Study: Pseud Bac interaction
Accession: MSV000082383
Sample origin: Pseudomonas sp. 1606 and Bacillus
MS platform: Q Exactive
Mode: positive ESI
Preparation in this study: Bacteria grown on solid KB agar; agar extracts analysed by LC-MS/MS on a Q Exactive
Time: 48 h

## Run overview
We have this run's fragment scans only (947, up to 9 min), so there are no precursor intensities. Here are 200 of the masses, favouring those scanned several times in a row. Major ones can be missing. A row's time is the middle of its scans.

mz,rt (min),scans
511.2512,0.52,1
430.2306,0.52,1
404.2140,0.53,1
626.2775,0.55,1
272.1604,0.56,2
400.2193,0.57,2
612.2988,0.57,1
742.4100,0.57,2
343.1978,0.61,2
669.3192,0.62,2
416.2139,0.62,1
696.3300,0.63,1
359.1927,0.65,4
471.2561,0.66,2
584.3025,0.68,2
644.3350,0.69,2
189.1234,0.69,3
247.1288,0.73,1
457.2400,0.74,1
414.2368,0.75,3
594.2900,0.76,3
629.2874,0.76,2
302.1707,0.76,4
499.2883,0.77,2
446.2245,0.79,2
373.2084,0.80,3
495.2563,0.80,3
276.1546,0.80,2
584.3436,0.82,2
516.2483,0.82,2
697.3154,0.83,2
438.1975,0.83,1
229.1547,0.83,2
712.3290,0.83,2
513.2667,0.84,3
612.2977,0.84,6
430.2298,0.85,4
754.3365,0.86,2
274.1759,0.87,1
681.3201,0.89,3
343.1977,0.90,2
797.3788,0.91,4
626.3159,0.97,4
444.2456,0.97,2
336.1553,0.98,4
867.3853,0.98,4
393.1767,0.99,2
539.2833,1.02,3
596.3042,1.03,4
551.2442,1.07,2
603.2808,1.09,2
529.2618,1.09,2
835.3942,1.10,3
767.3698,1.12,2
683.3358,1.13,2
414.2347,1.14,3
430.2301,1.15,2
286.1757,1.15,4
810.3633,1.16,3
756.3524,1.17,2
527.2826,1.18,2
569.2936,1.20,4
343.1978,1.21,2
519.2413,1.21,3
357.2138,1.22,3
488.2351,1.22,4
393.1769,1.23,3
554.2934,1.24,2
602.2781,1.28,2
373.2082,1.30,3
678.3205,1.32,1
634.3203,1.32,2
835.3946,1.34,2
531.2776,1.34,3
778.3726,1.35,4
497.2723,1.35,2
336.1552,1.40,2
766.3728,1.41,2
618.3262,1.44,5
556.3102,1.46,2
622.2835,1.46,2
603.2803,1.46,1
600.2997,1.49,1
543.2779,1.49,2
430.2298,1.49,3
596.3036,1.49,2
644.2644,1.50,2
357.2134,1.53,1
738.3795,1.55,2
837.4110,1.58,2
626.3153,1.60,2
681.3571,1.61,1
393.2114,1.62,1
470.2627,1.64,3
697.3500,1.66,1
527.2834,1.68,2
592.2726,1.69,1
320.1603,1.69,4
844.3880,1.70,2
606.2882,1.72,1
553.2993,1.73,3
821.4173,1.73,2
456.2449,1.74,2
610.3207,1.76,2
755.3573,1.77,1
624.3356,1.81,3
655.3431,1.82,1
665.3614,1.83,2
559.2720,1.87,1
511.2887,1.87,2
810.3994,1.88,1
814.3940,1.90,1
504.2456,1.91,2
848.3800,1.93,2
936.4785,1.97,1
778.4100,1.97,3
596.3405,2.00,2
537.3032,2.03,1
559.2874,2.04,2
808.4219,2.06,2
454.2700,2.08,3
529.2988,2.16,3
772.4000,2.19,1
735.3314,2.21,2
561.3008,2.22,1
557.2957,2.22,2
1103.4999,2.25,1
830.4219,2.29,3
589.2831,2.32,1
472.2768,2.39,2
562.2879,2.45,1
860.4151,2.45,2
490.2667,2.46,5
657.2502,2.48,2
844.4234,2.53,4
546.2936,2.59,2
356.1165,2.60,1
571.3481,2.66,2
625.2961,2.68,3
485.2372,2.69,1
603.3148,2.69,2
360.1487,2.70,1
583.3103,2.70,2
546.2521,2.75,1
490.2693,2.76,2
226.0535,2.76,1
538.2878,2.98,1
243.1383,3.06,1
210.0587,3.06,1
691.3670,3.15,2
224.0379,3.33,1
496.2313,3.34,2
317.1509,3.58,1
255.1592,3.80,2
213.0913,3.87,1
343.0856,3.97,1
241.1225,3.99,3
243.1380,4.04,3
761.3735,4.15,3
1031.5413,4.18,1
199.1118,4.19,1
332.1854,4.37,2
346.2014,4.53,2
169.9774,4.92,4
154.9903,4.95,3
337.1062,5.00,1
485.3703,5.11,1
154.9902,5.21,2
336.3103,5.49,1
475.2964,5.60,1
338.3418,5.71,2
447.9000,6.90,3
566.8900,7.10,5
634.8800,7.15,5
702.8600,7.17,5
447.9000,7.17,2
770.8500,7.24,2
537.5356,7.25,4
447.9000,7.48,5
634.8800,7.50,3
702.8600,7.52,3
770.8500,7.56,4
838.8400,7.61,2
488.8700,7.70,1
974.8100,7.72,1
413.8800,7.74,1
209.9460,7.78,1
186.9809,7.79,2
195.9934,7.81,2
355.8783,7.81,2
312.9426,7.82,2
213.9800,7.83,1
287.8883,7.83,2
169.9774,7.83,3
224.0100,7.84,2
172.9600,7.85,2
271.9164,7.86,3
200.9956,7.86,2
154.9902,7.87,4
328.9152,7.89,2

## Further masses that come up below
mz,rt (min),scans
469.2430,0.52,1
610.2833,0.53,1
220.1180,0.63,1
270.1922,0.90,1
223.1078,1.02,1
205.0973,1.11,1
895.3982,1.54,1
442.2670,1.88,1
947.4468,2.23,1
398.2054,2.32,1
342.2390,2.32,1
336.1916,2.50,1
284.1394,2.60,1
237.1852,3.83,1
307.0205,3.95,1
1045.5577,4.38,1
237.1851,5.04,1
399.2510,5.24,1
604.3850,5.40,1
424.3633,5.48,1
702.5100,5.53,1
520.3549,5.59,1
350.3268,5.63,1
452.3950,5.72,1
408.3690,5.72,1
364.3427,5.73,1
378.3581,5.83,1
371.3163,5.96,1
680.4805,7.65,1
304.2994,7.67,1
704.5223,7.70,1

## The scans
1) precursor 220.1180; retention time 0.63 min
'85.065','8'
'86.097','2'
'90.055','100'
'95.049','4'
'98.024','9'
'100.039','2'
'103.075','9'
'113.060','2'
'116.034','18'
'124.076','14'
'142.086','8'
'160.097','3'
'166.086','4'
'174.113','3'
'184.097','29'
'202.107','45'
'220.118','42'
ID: Level 2: pantothenic acid | C9H17NO5 | [M+H]+ | CC(C)(CO)C(O)C(=O)NCCC(=O)O

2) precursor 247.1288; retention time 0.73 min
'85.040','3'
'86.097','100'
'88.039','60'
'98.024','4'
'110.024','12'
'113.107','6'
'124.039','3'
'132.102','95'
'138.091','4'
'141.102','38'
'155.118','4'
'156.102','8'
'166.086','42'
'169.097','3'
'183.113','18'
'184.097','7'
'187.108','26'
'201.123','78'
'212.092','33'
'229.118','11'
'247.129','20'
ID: Assigned product ions: 201.123 C9H17N2O3+, 132.102 C6H14NO2+, 86.097 C5H12N+. C10H18N2O5, seen as [M+H]+. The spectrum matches aspartylleucine, CC(C)CC(NC(=O)C(N)CC(=O)O)C(=O)O (MSI level 2). Stereochemistry is not determined.

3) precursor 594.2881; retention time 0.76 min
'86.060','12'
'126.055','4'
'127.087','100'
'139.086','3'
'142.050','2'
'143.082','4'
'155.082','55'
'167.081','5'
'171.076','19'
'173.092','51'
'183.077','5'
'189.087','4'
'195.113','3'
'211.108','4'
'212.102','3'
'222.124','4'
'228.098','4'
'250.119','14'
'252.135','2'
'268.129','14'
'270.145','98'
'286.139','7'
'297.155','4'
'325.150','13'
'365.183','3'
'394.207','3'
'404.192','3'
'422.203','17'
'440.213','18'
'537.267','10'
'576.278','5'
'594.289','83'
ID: Tentatively NCC(=O)N1CCCC1C(=O)N1CC(O)CC1C(=O)NCC(=O)N1CCCC1C(=O)N1CC(O)CC1C(=O)NCC=O or a related isomer (C26H39N7O9, [M+H]+).

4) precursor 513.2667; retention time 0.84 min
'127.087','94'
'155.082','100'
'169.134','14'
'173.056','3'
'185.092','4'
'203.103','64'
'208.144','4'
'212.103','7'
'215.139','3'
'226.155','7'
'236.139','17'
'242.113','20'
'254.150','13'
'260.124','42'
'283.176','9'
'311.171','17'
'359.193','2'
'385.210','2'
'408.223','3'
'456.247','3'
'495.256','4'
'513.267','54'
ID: Likely CC(C)C(NC(=O)C1CCCN1C(=O)CN)C(=O)NCC(=O)N1CCCC1C(=O)NC(CO)C(=O)O or a close isomer (C22H36N6O8, [M+H]+). Likely class: Polypeptides.

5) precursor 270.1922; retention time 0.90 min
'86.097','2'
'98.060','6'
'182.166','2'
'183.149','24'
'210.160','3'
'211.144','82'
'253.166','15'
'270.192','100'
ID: Neutral losses: NH3 to 253.166. Tentatively cyclo(L-Leu-Arg), CC(C)CC1NC(=O)C(CCCNC(=N)N)NC1=O or a related isomer (C12H23N5O2, [M+H]+).
Chance of each structure for C12H23N5O2 [M+H]+: cyclo(L-Leu-Arg), CC(C)CC1NC(=O)C(CCCNC(=N)N)NC1=O 36%; CCC(C)C1NC(=O)C(CCCNC(=N)N)NC1=O (in silico) 8%; none of these 56%

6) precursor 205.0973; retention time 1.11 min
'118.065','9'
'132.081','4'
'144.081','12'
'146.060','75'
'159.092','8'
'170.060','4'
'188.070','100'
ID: Fragment formulas: 188.070 C11H10NO2+, 159.092 C10H11N2+, 146.060 C9H8NO+, 144.081 C10H10N+, 132.081 C9H10N+, 118.065 C8H8N+. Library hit: Tryptophan; C11H12N2O2; [M+H]+; NC(Cc1c[nH]c2ccccc12)C(=O)O. Could also be O=C(O)CNCc1c[nH]c2ccccc12.

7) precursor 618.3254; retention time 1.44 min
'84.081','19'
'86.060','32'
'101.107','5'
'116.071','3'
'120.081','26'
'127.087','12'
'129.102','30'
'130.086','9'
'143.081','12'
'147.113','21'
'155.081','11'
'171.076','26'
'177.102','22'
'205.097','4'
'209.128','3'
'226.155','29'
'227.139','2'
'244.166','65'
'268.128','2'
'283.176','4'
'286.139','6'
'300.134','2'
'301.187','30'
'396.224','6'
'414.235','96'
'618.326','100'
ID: Fragment formulas: 414.235 C18H32N5O6+, 244.166 C11H22N3O3+. Likely NCCCCC(NC(=O)C1CCCN1C(=O)CNC(=O)C1CC(O)CN1C(=O)C(Cc1ccccc1)NC(=O)CN)C(=O)O or a close isomer (C29H43N7O8, [M+H]+). Likely class: Carboxylic acids and derivatives.

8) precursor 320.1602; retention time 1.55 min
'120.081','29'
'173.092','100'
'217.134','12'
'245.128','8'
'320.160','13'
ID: Fragments: 245.128 C14H17N2O2+, 217.134 C13H17N2O+, 173.092 C7H13N2O3+, 120.081 C8H10N+. Likely Phe-Pro-Gly, NC(Cc1ccccc1)C(=O)N1CCCC1C(=O)NCC(=O)O or a close isomer (C16H21N3O4, [M+H]+).

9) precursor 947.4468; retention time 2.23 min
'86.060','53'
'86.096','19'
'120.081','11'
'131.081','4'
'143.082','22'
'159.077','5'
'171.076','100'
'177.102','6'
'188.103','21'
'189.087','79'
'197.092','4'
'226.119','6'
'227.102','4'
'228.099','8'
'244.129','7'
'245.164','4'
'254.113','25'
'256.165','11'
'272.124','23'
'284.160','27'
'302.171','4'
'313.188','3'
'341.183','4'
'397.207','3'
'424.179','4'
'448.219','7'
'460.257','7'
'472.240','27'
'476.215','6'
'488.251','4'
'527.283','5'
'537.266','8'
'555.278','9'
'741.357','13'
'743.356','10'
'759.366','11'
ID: Tentatively CC(C)CC(NC(=O)CNC(=O)C1CC(O)CN1C(=O)C(NC(=O)CNC(=O)C1CC(O)CN1C(=O)C(Cc1ccccc1)NC(=O)CN)C(C)O)C(=O)N1CC(O)CC1C(=O)NCC(=O)O or a related isomer (C42H62N10O15, [M+H]+).

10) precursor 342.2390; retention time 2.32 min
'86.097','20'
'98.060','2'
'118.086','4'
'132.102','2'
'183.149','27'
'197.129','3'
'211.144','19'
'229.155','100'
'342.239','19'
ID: Putatively diprotin A (C17H31N3O4, [M+H]+): CCC(C)C(N)C(=O)N1CCCC1C(=O)NC(C(=O)O)C(C)CC Isomers are not excluded.

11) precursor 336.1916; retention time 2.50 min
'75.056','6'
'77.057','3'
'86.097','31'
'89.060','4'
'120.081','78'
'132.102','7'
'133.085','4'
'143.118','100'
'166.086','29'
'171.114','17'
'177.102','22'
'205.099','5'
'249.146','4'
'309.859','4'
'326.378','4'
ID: Tentatively Gly-Leu-Phe, CC(C)CC(NC(=O)CN)C(=O)NC(Cc1ccccc1)C(=O)O or a related isomer (C17H25N3O4, [M+H]+).
Chance of each structure for C17H25N3O4 [M+H]+: Gly-Leu-Phe, CC(C)CC(NC(=O)CN)C(=O)NC(Cc1ccccc1)C(=O)O 29%; Gly-Phe-Leu, CC(C)CC(NC(=O)C(Cc1ccccc1)NC(=O)CN)C(=O)O 5%; Gly-Phe-Ile, CCC(C)C(NC(=O)C(Cc1ccccc1)NC(=O)CN)C(=O)O 5%; Gly-Ile-Phe, CCC(C)C(NC(=O)CN)C(=O)NC(Cc1ccccc1)C(=O)O 5%; none of these 56%

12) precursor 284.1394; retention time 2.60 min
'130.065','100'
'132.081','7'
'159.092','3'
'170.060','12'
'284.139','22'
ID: Marker ions: 130.065 indolylmethyl (quinolinium). [M+H]+ of cyclo(L-Trp-L-Pro) (C16H17N3O2); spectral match. O=C1NC(Cc2c[nH]c3ccccc23)C(=O)N2CCCC12

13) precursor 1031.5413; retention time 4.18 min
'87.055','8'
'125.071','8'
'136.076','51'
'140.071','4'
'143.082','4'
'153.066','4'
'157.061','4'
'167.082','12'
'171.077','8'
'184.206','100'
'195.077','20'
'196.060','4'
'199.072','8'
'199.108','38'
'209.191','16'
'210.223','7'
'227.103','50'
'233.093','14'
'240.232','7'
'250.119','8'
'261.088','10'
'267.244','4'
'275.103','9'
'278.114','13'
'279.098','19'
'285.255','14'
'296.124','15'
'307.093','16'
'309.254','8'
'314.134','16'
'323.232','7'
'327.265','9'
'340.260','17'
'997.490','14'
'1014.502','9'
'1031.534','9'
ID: Fragment formulas: 227.103 C10H15N2O4+, 184.206 C12H26N+, 136.076 C8H10NO+. Tentatively CCCCCCCCCCCC1CC(=O)NC(CC(=O)O)C(=O)NC(Cc2ccc(O)cc2)C(=O)NC(CC(N)=O)C(=O)N2CCCC2C(=O)NC(CCC(N)=O)C(=O)NC(CO)C(=O)NC(C(C)O)C(=O)N1 or a related isomer (C48H74N10O15, [M+H]+).

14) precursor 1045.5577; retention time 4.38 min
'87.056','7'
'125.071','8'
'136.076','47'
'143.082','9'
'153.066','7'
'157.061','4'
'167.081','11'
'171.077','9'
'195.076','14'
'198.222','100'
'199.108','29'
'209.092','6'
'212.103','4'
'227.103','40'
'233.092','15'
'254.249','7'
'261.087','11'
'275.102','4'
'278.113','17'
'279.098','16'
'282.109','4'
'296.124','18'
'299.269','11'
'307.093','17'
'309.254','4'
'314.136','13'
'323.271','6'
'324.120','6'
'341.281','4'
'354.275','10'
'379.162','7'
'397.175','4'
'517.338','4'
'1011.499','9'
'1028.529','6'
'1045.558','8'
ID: Tentatively Bacillomycin D1, CC(C)CCCCCCCCCC1CC(=O)NC(CC(N)=O)C(=O)NC(Cc2ccc(O)cc2)C(=O)NC(CC(N)=O)C(=O)N2CCCC2C(=O)NC(CCC(=O)O)C(=O)NC(CO)C(=O)NC(C(C)O)C(=O)N1 or a related isomer (C49H76N10O15, [M+H]+). Likely class: Carboxylic acids and derivatives.

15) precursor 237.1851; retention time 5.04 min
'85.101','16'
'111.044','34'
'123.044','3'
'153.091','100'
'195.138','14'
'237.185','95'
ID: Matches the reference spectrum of 2-n-hexyl-5-n-propylresorcinol. Formula C15H24O2, ion [M+H]+, structure CCCCCCc1c(O)cc(CCC)cc1O.

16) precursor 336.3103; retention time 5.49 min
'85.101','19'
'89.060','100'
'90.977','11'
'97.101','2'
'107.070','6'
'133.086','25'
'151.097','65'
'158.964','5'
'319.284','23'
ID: Neutral losses: NH3 to 319.284. Assigned product ions: 319.284 C18H39O4+, 151.097 C6H15O4+. Likely Triethylene Glycol Monododecyl Ether, CCCCCCCCCCCCOCCOCCOCCO or a close isomer (C18H38O4, [M+NH4]+).

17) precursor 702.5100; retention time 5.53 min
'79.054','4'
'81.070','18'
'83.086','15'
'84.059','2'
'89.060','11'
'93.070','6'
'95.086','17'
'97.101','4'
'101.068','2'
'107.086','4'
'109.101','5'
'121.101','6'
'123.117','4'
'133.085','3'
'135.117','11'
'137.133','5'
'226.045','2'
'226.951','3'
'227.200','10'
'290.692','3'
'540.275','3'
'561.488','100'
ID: PE 33:2, C38H72NO8P, [M+H]+; phosphatidylethanolamine by its class-specific fragments.

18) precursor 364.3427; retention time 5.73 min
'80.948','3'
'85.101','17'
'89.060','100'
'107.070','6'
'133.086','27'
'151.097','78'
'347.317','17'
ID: Neutral losses: NH3 to 347.317. Peaks explained: 347.317 C20H43O4+, 151.097 C6H15O4+, 85.101 C6H13+. Tentatively 2-[2-(2-tetradecoxyethoxy)ethoxy]ethanol, CCCCCCCCCCCCCCOCCOCCOCCO or a related isomer (C20H42O4, [M+NH4]+).

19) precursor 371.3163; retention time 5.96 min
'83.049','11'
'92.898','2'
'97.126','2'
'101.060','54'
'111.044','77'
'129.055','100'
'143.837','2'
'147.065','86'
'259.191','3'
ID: Fragments: 147.065 C6H11O4+, 129.055 C6H9O3+, 111.044 C6H7O2+, 101.060 C5H9O2+. [M+H]+, C22H42O4, CCCCC(CC)COC(=O)CCCCC(=O)OCC(CC)CCCC, Di(2-ethylhexyl) adipate [level 2]

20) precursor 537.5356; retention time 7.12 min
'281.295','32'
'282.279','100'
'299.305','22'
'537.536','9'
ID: Likely N-[2-(hexadecanoylamino)ethyl]hexadecanamide, CCCCCCCCCCCCCCCC(=O)NCCNC(=O)CCCCCCCCCCCCCCC or a close isomer (C34H68N2O2, [M+H]+).

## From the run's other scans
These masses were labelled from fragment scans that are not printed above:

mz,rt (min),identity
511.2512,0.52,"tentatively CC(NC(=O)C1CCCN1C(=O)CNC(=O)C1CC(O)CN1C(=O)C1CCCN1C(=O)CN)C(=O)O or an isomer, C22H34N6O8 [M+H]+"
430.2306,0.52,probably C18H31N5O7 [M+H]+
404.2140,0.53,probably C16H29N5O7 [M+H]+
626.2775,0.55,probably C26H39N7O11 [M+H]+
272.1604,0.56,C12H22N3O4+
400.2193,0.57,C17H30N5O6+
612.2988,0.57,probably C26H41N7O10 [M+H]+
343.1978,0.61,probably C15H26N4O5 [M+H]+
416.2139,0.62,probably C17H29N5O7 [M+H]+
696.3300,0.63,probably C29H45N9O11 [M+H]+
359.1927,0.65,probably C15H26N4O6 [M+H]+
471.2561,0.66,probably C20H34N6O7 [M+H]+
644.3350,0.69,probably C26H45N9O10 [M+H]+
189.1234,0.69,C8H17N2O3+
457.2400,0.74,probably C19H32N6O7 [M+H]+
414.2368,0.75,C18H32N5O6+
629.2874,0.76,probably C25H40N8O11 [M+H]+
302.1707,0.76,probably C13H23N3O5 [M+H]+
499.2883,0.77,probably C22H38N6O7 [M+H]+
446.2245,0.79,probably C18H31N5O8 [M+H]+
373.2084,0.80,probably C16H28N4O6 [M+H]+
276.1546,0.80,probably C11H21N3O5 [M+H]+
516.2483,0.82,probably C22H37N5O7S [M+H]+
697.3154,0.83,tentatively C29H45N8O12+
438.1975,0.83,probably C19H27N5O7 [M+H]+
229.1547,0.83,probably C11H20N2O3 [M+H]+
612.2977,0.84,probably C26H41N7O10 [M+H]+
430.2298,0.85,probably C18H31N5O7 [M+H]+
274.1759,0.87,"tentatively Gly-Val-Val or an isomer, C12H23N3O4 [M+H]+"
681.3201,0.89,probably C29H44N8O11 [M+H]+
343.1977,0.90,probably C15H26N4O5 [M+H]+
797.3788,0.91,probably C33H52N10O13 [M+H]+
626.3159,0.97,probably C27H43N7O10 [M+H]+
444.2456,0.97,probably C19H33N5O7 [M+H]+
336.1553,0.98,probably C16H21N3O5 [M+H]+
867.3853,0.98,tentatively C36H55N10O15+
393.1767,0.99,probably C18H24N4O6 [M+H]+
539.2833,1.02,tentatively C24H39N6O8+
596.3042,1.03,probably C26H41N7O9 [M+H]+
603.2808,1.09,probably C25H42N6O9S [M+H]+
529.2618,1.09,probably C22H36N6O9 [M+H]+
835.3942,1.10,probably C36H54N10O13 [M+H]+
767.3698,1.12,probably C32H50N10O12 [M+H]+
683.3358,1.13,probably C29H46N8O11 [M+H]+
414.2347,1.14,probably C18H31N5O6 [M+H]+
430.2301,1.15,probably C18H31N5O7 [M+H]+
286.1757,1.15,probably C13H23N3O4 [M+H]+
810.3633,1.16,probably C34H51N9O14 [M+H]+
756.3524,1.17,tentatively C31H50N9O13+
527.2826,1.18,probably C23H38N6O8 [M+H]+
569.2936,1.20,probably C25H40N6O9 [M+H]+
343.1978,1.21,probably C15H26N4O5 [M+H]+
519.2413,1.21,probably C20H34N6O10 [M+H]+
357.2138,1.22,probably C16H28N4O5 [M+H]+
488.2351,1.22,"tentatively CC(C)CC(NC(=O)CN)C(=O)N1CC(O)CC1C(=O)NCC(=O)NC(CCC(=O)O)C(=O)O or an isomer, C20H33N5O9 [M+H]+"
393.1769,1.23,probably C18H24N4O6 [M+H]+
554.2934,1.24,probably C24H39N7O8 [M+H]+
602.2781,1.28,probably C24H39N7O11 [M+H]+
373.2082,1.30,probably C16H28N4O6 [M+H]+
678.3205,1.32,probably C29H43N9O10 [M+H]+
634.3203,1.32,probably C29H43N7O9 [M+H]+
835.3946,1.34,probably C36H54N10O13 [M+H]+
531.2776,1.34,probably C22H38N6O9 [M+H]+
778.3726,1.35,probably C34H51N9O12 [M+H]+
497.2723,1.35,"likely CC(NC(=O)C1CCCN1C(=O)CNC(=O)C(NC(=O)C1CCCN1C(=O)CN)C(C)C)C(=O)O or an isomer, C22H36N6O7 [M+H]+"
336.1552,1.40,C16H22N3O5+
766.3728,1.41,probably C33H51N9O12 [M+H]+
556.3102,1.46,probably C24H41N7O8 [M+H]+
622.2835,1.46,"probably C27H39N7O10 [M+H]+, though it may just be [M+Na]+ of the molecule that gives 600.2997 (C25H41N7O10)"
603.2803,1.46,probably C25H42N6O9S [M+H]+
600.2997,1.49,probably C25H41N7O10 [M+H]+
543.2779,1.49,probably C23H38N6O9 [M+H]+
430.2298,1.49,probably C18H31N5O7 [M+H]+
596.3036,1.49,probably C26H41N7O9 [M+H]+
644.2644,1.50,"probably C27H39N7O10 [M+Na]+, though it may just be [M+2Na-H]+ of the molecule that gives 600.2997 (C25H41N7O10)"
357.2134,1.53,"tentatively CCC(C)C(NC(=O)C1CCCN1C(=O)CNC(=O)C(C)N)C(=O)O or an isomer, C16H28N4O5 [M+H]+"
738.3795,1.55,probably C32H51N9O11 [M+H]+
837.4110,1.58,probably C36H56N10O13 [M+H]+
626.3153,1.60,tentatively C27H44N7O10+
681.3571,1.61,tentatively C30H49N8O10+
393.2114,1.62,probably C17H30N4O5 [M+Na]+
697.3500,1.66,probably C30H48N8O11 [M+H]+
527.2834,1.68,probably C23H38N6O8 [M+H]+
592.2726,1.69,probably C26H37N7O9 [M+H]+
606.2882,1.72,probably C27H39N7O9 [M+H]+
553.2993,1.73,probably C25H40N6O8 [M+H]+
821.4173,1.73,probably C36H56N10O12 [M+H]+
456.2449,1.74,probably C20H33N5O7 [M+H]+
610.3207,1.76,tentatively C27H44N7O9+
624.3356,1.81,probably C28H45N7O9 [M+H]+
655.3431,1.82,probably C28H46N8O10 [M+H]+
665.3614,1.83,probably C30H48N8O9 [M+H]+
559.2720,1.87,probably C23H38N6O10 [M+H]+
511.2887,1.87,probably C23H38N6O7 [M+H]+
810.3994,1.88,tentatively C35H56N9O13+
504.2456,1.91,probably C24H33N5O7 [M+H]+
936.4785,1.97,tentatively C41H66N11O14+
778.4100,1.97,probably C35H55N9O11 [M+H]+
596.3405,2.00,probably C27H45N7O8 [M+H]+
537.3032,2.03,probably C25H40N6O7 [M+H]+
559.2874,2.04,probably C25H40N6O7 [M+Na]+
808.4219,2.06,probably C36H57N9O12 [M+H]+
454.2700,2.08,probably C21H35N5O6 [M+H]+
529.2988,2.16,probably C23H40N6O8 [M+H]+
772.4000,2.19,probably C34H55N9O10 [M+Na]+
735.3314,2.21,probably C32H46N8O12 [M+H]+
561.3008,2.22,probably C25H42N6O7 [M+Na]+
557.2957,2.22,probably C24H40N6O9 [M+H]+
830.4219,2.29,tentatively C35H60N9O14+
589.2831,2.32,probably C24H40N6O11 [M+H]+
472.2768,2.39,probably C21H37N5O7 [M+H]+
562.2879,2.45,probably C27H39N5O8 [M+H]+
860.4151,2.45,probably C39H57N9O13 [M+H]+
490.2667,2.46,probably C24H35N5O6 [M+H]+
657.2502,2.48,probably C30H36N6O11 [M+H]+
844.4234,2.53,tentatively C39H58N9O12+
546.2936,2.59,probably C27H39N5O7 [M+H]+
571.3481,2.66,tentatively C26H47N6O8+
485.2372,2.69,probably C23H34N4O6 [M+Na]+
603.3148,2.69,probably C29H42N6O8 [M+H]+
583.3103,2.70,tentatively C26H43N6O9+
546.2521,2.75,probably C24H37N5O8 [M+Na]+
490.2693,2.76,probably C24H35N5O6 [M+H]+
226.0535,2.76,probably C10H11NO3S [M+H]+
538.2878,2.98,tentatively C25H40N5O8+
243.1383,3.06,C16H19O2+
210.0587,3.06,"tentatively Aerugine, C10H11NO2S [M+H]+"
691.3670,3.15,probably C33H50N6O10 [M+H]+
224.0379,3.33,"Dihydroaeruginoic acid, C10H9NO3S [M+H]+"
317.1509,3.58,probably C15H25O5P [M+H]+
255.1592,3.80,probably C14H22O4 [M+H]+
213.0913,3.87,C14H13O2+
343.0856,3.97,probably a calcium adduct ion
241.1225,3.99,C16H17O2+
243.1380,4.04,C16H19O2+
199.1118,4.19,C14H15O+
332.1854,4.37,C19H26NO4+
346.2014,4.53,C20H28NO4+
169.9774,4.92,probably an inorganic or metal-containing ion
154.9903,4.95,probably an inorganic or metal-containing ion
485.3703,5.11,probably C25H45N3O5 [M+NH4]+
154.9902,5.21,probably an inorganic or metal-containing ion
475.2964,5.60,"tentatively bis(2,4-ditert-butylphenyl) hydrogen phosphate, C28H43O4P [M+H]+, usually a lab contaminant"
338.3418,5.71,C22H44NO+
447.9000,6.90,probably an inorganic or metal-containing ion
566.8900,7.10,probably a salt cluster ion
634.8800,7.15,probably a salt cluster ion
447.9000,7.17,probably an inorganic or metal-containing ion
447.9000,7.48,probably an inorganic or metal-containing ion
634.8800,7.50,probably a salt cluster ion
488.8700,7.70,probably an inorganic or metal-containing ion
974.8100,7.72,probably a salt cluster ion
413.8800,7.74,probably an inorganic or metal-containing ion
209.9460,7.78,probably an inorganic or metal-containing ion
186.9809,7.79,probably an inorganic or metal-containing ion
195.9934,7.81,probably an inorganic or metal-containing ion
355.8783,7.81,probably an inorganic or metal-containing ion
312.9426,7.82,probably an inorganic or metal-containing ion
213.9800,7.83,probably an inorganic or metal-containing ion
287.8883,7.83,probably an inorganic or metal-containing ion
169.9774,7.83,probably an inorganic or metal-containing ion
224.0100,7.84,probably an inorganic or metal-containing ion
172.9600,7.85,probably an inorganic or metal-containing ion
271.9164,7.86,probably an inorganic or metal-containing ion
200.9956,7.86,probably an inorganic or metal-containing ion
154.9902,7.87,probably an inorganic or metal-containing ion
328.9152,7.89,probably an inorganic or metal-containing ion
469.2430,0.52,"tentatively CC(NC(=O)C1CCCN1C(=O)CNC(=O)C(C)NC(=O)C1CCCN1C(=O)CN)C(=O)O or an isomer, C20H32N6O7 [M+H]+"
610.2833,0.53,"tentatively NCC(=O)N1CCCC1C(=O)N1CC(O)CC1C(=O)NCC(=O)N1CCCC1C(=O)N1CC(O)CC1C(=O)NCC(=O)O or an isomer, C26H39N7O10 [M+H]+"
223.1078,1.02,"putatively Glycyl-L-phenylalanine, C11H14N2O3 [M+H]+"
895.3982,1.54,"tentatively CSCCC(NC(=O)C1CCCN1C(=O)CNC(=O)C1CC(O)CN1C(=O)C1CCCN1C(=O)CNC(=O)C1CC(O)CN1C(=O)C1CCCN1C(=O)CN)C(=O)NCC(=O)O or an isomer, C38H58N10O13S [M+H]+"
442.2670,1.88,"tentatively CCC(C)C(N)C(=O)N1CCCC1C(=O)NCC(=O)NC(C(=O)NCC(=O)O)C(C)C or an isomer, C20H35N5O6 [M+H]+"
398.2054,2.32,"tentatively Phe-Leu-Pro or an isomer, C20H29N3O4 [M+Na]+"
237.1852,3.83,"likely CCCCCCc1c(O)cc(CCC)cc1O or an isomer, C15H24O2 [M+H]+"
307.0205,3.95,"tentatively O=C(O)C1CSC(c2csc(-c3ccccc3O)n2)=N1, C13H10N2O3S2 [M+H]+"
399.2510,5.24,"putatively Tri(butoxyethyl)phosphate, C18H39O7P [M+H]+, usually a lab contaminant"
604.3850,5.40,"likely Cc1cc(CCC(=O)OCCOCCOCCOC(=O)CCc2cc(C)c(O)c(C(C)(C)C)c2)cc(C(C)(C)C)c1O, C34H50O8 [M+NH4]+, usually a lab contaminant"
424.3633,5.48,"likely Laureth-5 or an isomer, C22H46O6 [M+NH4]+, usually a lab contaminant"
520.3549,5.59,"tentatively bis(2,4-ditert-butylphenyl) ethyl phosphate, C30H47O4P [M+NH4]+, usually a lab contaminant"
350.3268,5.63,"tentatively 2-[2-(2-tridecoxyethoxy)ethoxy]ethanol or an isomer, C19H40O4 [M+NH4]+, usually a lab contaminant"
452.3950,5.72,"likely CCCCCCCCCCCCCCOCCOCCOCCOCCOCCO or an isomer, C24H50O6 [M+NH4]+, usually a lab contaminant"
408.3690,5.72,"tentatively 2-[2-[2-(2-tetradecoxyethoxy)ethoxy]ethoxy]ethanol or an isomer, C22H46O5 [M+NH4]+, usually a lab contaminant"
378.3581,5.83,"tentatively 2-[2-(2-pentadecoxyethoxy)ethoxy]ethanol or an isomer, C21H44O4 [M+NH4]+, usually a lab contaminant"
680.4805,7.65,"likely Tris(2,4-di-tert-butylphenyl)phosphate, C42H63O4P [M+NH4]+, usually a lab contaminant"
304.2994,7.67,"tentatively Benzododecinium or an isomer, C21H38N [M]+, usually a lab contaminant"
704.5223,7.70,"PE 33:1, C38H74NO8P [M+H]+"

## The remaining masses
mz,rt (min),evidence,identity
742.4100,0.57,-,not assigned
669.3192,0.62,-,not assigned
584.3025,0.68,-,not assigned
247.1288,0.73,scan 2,"putatively aspartylleucine or an isomer, C10H18N2O5 [M+H]+"
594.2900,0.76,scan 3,"tentatively NCC(=O)N1CCCC1C(=O)N1CC(O)CC1C(=O)NCC(=O)N1CCCC1C(=O)N1CC(O)CC1C(=O)NCC=O or an isomer, C26H39N7O9 [M+H]+"
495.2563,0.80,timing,probably [M+H-H2O]+ of the molecule that gives 513.2667 (C22H36N6O8)
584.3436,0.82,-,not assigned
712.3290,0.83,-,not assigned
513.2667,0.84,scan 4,"likely CC(C)C(NC(=O)C1CCCN1C(=O)CN)C(=O)NCC(=O)N1CCCC1C(=O)NC(CO)C(=O)O or an isomer, C22H36N6O8 [M+H]+"
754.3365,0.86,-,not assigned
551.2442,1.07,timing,probably [M+Na]+ of the molecule that gives 529.2618 (C22H36N6O9)
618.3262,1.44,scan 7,"likely NCCCCC(NC(=O)C1CCCN1C(=O)CNC(=O)C1CC(O)CN1C(=O)C(Cc1ccccc1)NC(=O)CN)C(=O)O or an isomer, C29H43N7O8 [M+H]+"
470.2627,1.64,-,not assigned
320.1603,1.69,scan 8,"likely Phe-Pro-Gly or an isomer, C16H21N3O4 [M+H]+"
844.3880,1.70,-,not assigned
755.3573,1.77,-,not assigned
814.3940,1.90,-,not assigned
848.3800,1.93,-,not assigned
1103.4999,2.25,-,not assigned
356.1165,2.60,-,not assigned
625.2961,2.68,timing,probably [M+Na]+ of the molecule that gives 603.3148 (C29H42N6O8)
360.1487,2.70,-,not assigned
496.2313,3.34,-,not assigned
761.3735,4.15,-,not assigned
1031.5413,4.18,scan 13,"tentatively CCCCCCCCCCCC1CC(=O)NC(CC(=O)O)C(=O)NC(Cc2ccc(O)cc2)C(=O)NC(CC(N)=O)C(=O)N2CCCC2C(=O)NC(CCC(N)=O)C(=O)NC(CO)C(=O)NC(C(C)O)C(=O)N1 or an isomer, C48H74N10O15 [M+H]+"
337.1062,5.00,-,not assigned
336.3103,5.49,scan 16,"likely Triethylene Glycol Monododecyl Ether or an isomer, C18H38O4 [M+NH4]+, usually a lab contaminant"
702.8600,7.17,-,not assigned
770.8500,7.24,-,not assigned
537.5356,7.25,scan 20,"likely N-[2-(hexadecanoylamino)ethyl]hexadecanamide or an isomer, C34H68N2O2 [M+H]+, usually a lab contaminant"
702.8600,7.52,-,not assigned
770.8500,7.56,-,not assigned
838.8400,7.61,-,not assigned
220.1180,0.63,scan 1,"putatively pantothenic acid, C9H17NO5 [M+H]+"
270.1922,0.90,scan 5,"tentatively cyclo(L-Leu-Arg) or an isomer, C12H23N5O2 [M+H]+"
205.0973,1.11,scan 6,"putatively Tryptophan or an isomer, C11H12N2O2 [M+H]+"
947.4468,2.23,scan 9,"tentatively CC(C)CC(NC(=O)CNC(=O)C1CC(O)CN1C(=O)C(NC(=O)CNC(=O)C1CC(O)CN1C(=O)C(Cc1ccccc1)NC(=O)CN)C(C)O)C(=O)N1CC(O)CC1C(=O)NCC(=O)O or an isomer, C42H62N10O15 [M+H]+"
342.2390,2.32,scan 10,"putatively diprotin A or an isomer, C17H31N3O4 [M+H]+"
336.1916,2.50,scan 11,"tentatively Gly-Leu-Phe or an isomer, C17H25N3O4 [M+H]+"
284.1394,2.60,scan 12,"putatively cyclo(L-Trp-L-Pro), C16H17N3O2 [M+H]+"
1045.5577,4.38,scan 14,"tentatively Bacillomycin D1 or an isomer, C49H76N10O15 [M+H]+"
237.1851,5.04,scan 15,"putatively 2-n-hexyl-5-n-propylresorcinol, C15H24O2 [M+H]+"
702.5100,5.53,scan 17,"PE 33:2, C38H72NO8P [M+H]+"
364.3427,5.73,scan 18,"tentatively 2-[2-(2-tetradecoxyethoxy)ethoxy]ethanol or an isomer, C20H42O4 [M+NH4]+, usually a lab contaminant"
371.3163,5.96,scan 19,"putatively Di(2-ethylhexyl) adipate, C22H42O4 [M+H]+, usually a lab contaminant"

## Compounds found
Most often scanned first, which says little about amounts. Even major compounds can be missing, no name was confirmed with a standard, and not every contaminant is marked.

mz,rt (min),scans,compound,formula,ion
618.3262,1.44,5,likely NCCCCC(NC(=O)C1CCCN1C(=O)CNC(=O)C1CC(O)CN1C(=O)C(Cc1ccccc1)NC(=O)CN)C(=O)O or an isomer,C29H43N7O8,[M+H]+
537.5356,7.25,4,"likely N-[2-(hexadecanoylamino)ethyl]hexadecanamide or an isomer, usually a lab contaminant",C34H68N2O2,[M+H]+
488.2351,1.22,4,tentatively CC(C)CC(NC(=O)CN)C(=O)N1CC(O)CC1C(=O)NCC(=O)NC(CCC(=O)O)C(=O)O or an isomer,C20H33N5O9,[M+H]+
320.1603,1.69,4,likely Phe-Pro-Gly or an isomer,C16H21N3O4,[M+H]+
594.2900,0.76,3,tentatively NCC(=O)N1CCCC1C(=O)N1CC(O)CC1C(=O)NCC(=O)N1CCCC1C(=O)N1CC(O)CC1C(=O)NCC=O or an isomer,C26H39N7O9,[M+H]+
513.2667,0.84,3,likely CC(C)C(NC(=O)C1CCCN1C(=O)CN)C(=O)NCC(=O)N1CCCC1C(=O)NC(CO)C(=O)O or an isomer,C22H36N6O8,[M+H]+
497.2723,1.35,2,likely CC(NC(=O)C1CCCN1C(=O)CNC(=O)C(NC(=O)C1CCCN1C(=O)CN)C(C)C)C(=O)O or an isomer,C22H36N6O7,[M+H]+
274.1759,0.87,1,tentatively Gly-Val-Val or an isomer,C12H23N3O4,[M+H]+
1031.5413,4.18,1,tentatively CCCCCCCCCCCC1CC(=O)NC(CC(=O)O)C(=O)NC(Cc2ccc(O)cc2)C(=O)NC(CC(N)=O)C(=O)N2CCCC2C(=O)NC(CCC(N)=O)C(=O)NC(CO)C(=O)NC(C(C)O)C(=O)N1 or an isomer,C48H74N10O15,[M+H]+
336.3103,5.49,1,"likely Triethylene Glycol Monododecyl Ether or an isomer, usually a lab contaminant",C18H38O4,[M+NH4]+
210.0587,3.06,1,tentatively Aerugine,C10H11NO2S,[M+H]+
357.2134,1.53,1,tentatively CCC(C)C(NC(=O)C1CCCN1C(=O)CNC(=O)C(C)N)C(=O)O or an isomer,C16H28N4O5,[M+H]+
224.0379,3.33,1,Dihydroaeruginoic acid,C10H9NO3S,[M+H]+
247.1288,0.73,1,putatively aspartylleucine or an isomer,C10H18N2O5,[M+H]+
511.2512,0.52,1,tentatively CC(NC(=O)C1CCCN1C(=O)CNC(=O)C1CC(O)CN1C(=O)C1CCCN1C(=O)CN)C(=O)O or an isomer,C22H34N6O8,[M+H]+
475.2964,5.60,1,"tentatively bis(2,4-ditert-butylphenyl) hydrogen phosphate, usually a lab contaminant",C28H43O4P,[M+H]+
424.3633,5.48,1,"likely Laureth-5 or an isomer, usually a lab contaminant",C22H46O6,[M+NH4]+
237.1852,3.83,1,likely CCCCCCc1c(O)cc(CCC)cc1O or an isomer,C15H24O2,[M+H]+
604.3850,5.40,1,"likely Cc1cc(CCC(=O)OCCOCCOCCOC(=O)CCc2cc(C)c(O)c(C(C)(C)C)c2)cc(C(C)(C)C)c1O, usually a lab contaminant",C34H50O8,[M+NH4]+
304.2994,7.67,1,"tentatively Benzododecinium or an isomer, usually a lab contaminant",C21H38N,[M]+
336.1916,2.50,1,tentatively Gly-Leu-Phe or an isomer,C17H25N3O4,[M+H]+
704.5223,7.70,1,PE 33:1,C38H74NO8P,[M+H]+
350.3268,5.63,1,"tentatively 2-[2-(2-tridecoxyethoxy)ethoxy]ethanol or an isomer, usually a lab contaminant",C19H40O4,[M+NH4]+
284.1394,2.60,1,putatively cyclo(L-Trp-L-Pro),C16H17N3O2,[M+H]+
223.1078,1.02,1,putatively Glycyl-L-phenylalanine,C11H14N2O3,[M+H]+
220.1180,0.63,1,putatively pantothenic acid,C9H17NO5,[M+H]+
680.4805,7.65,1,"likely Tris(2,4-di-tert-butylphenyl)phosphate, usually a lab contaminant",C42H63O4P,[M+NH4]+
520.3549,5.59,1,"tentatively bis(2,4-ditert-butylphenyl) ethyl phosphate, usually a lab contaminant",C30H47O4P,[M+NH4]+
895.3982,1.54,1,tentatively CSCCC(NC(=O)C1CCCN1C(=O)CNC(=O)C1CC(O)CN1C(=O)C1CCCN1C(=O)CNC(=O)C1CC(O)CN1C(=O)C1CCCN1C(=O)CN)C(=O)NCC(=O)O or an isomer,C38H58N10O13S,[M+H]+
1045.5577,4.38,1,tentatively Bacillomycin D1 or an isomer,C49H76N10O15,[M+H]+
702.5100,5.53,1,PE 33:2,C38H72NO8P,[M+H]+
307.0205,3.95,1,tentatively O=C(O)C1CSC(c2csc(-c3ccccc3O)n2)=N1,C13H10N2O3S2,[M+H]+
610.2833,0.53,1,tentatively NCC(=O)N1CCCC1C(=O)N1CC(O)CC1C(=O)NCC(=O)N1CCCC1C(=O)N1CC(O)CC1C(=O)NCC(=O)O or an isomer,C26H39N7O10,[M+H]+
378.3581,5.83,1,"tentatively 2-[2-(2-pentadecoxyethoxy)ethoxy]ethanol or an isomer, usually a lab contaminant",C21H44O4,[M+NH4]+
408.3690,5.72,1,"tentatively 2-[2-[2-(2-tetradecoxyethoxy)ethoxy]ethoxy]ethanol or an isomer, usually a lab contaminant",C22H46O5,[M+NH4]+
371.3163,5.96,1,"putatively Di(2-ethylhexyl) adipate, usually a lab contaminant",C22H42O4,[M+H]+
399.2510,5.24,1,"putatively Tri(butoxyethyl)phosphate, usually a lab contaminant",C18H39O7P,[M+H]+
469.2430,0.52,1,tentatively CC(NC(=O)C1CCCN1C(=O)CNC(=O)C(C)NC(=O)C1CCCN1C(=O)CN)C(=O)O or an isomer,C20H32N6O7,[M+H]+
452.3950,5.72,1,"likely CCCCCCCCCCCCCCOCCOCCOCCOCCOCCO or an isomer, usually a lab contaminant",C24H50O6,[M+NH4]+
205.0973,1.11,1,putatively Tryptophan or an isomer,C11H12N2O2,[M+H]+
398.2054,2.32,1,tentatively Phe-Leu-Pro or an isomer,C20H29N3O4,[M+Na]+
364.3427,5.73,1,"tentatively 2-[2-(2-tetradecoxyethoxy)ethoxy]ethanol or an isomer, usually a lab contaminant",C20H42O4,[M+NH4]+
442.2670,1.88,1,tentatively CCC(C)C(N)C(=O)N1CCCC1C(=O)NCC(=O)NC(C(=O)NCC(=O)O)C(C)C or an isomer,C20H35N5O6,[M+H]+
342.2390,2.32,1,putatively diprotin A or an isomer,C17H31N3O4,[M+H]+
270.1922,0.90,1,tentatively cyclo(L-Leu-Arg) or an isomer,C12H23N5O2,[M+H]+
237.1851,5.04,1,putatively 2-n-hexyl-5-n-propylresorcinol,C15H24O2,[M+H]+
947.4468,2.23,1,tentatively CC(C)CC(NC(=O)CNC(=O)C1CC(O)CN1C(=O)C(NC(=O)CNC(=O)C1CC(O)CN1C(=O)C(Cc1ccccc1)NC(=O)CN)C(C)O)C(=O)N1CC(O)CC1C(=O)NCC(=O)O or an isomer,C42H62N10O15,[M+H]+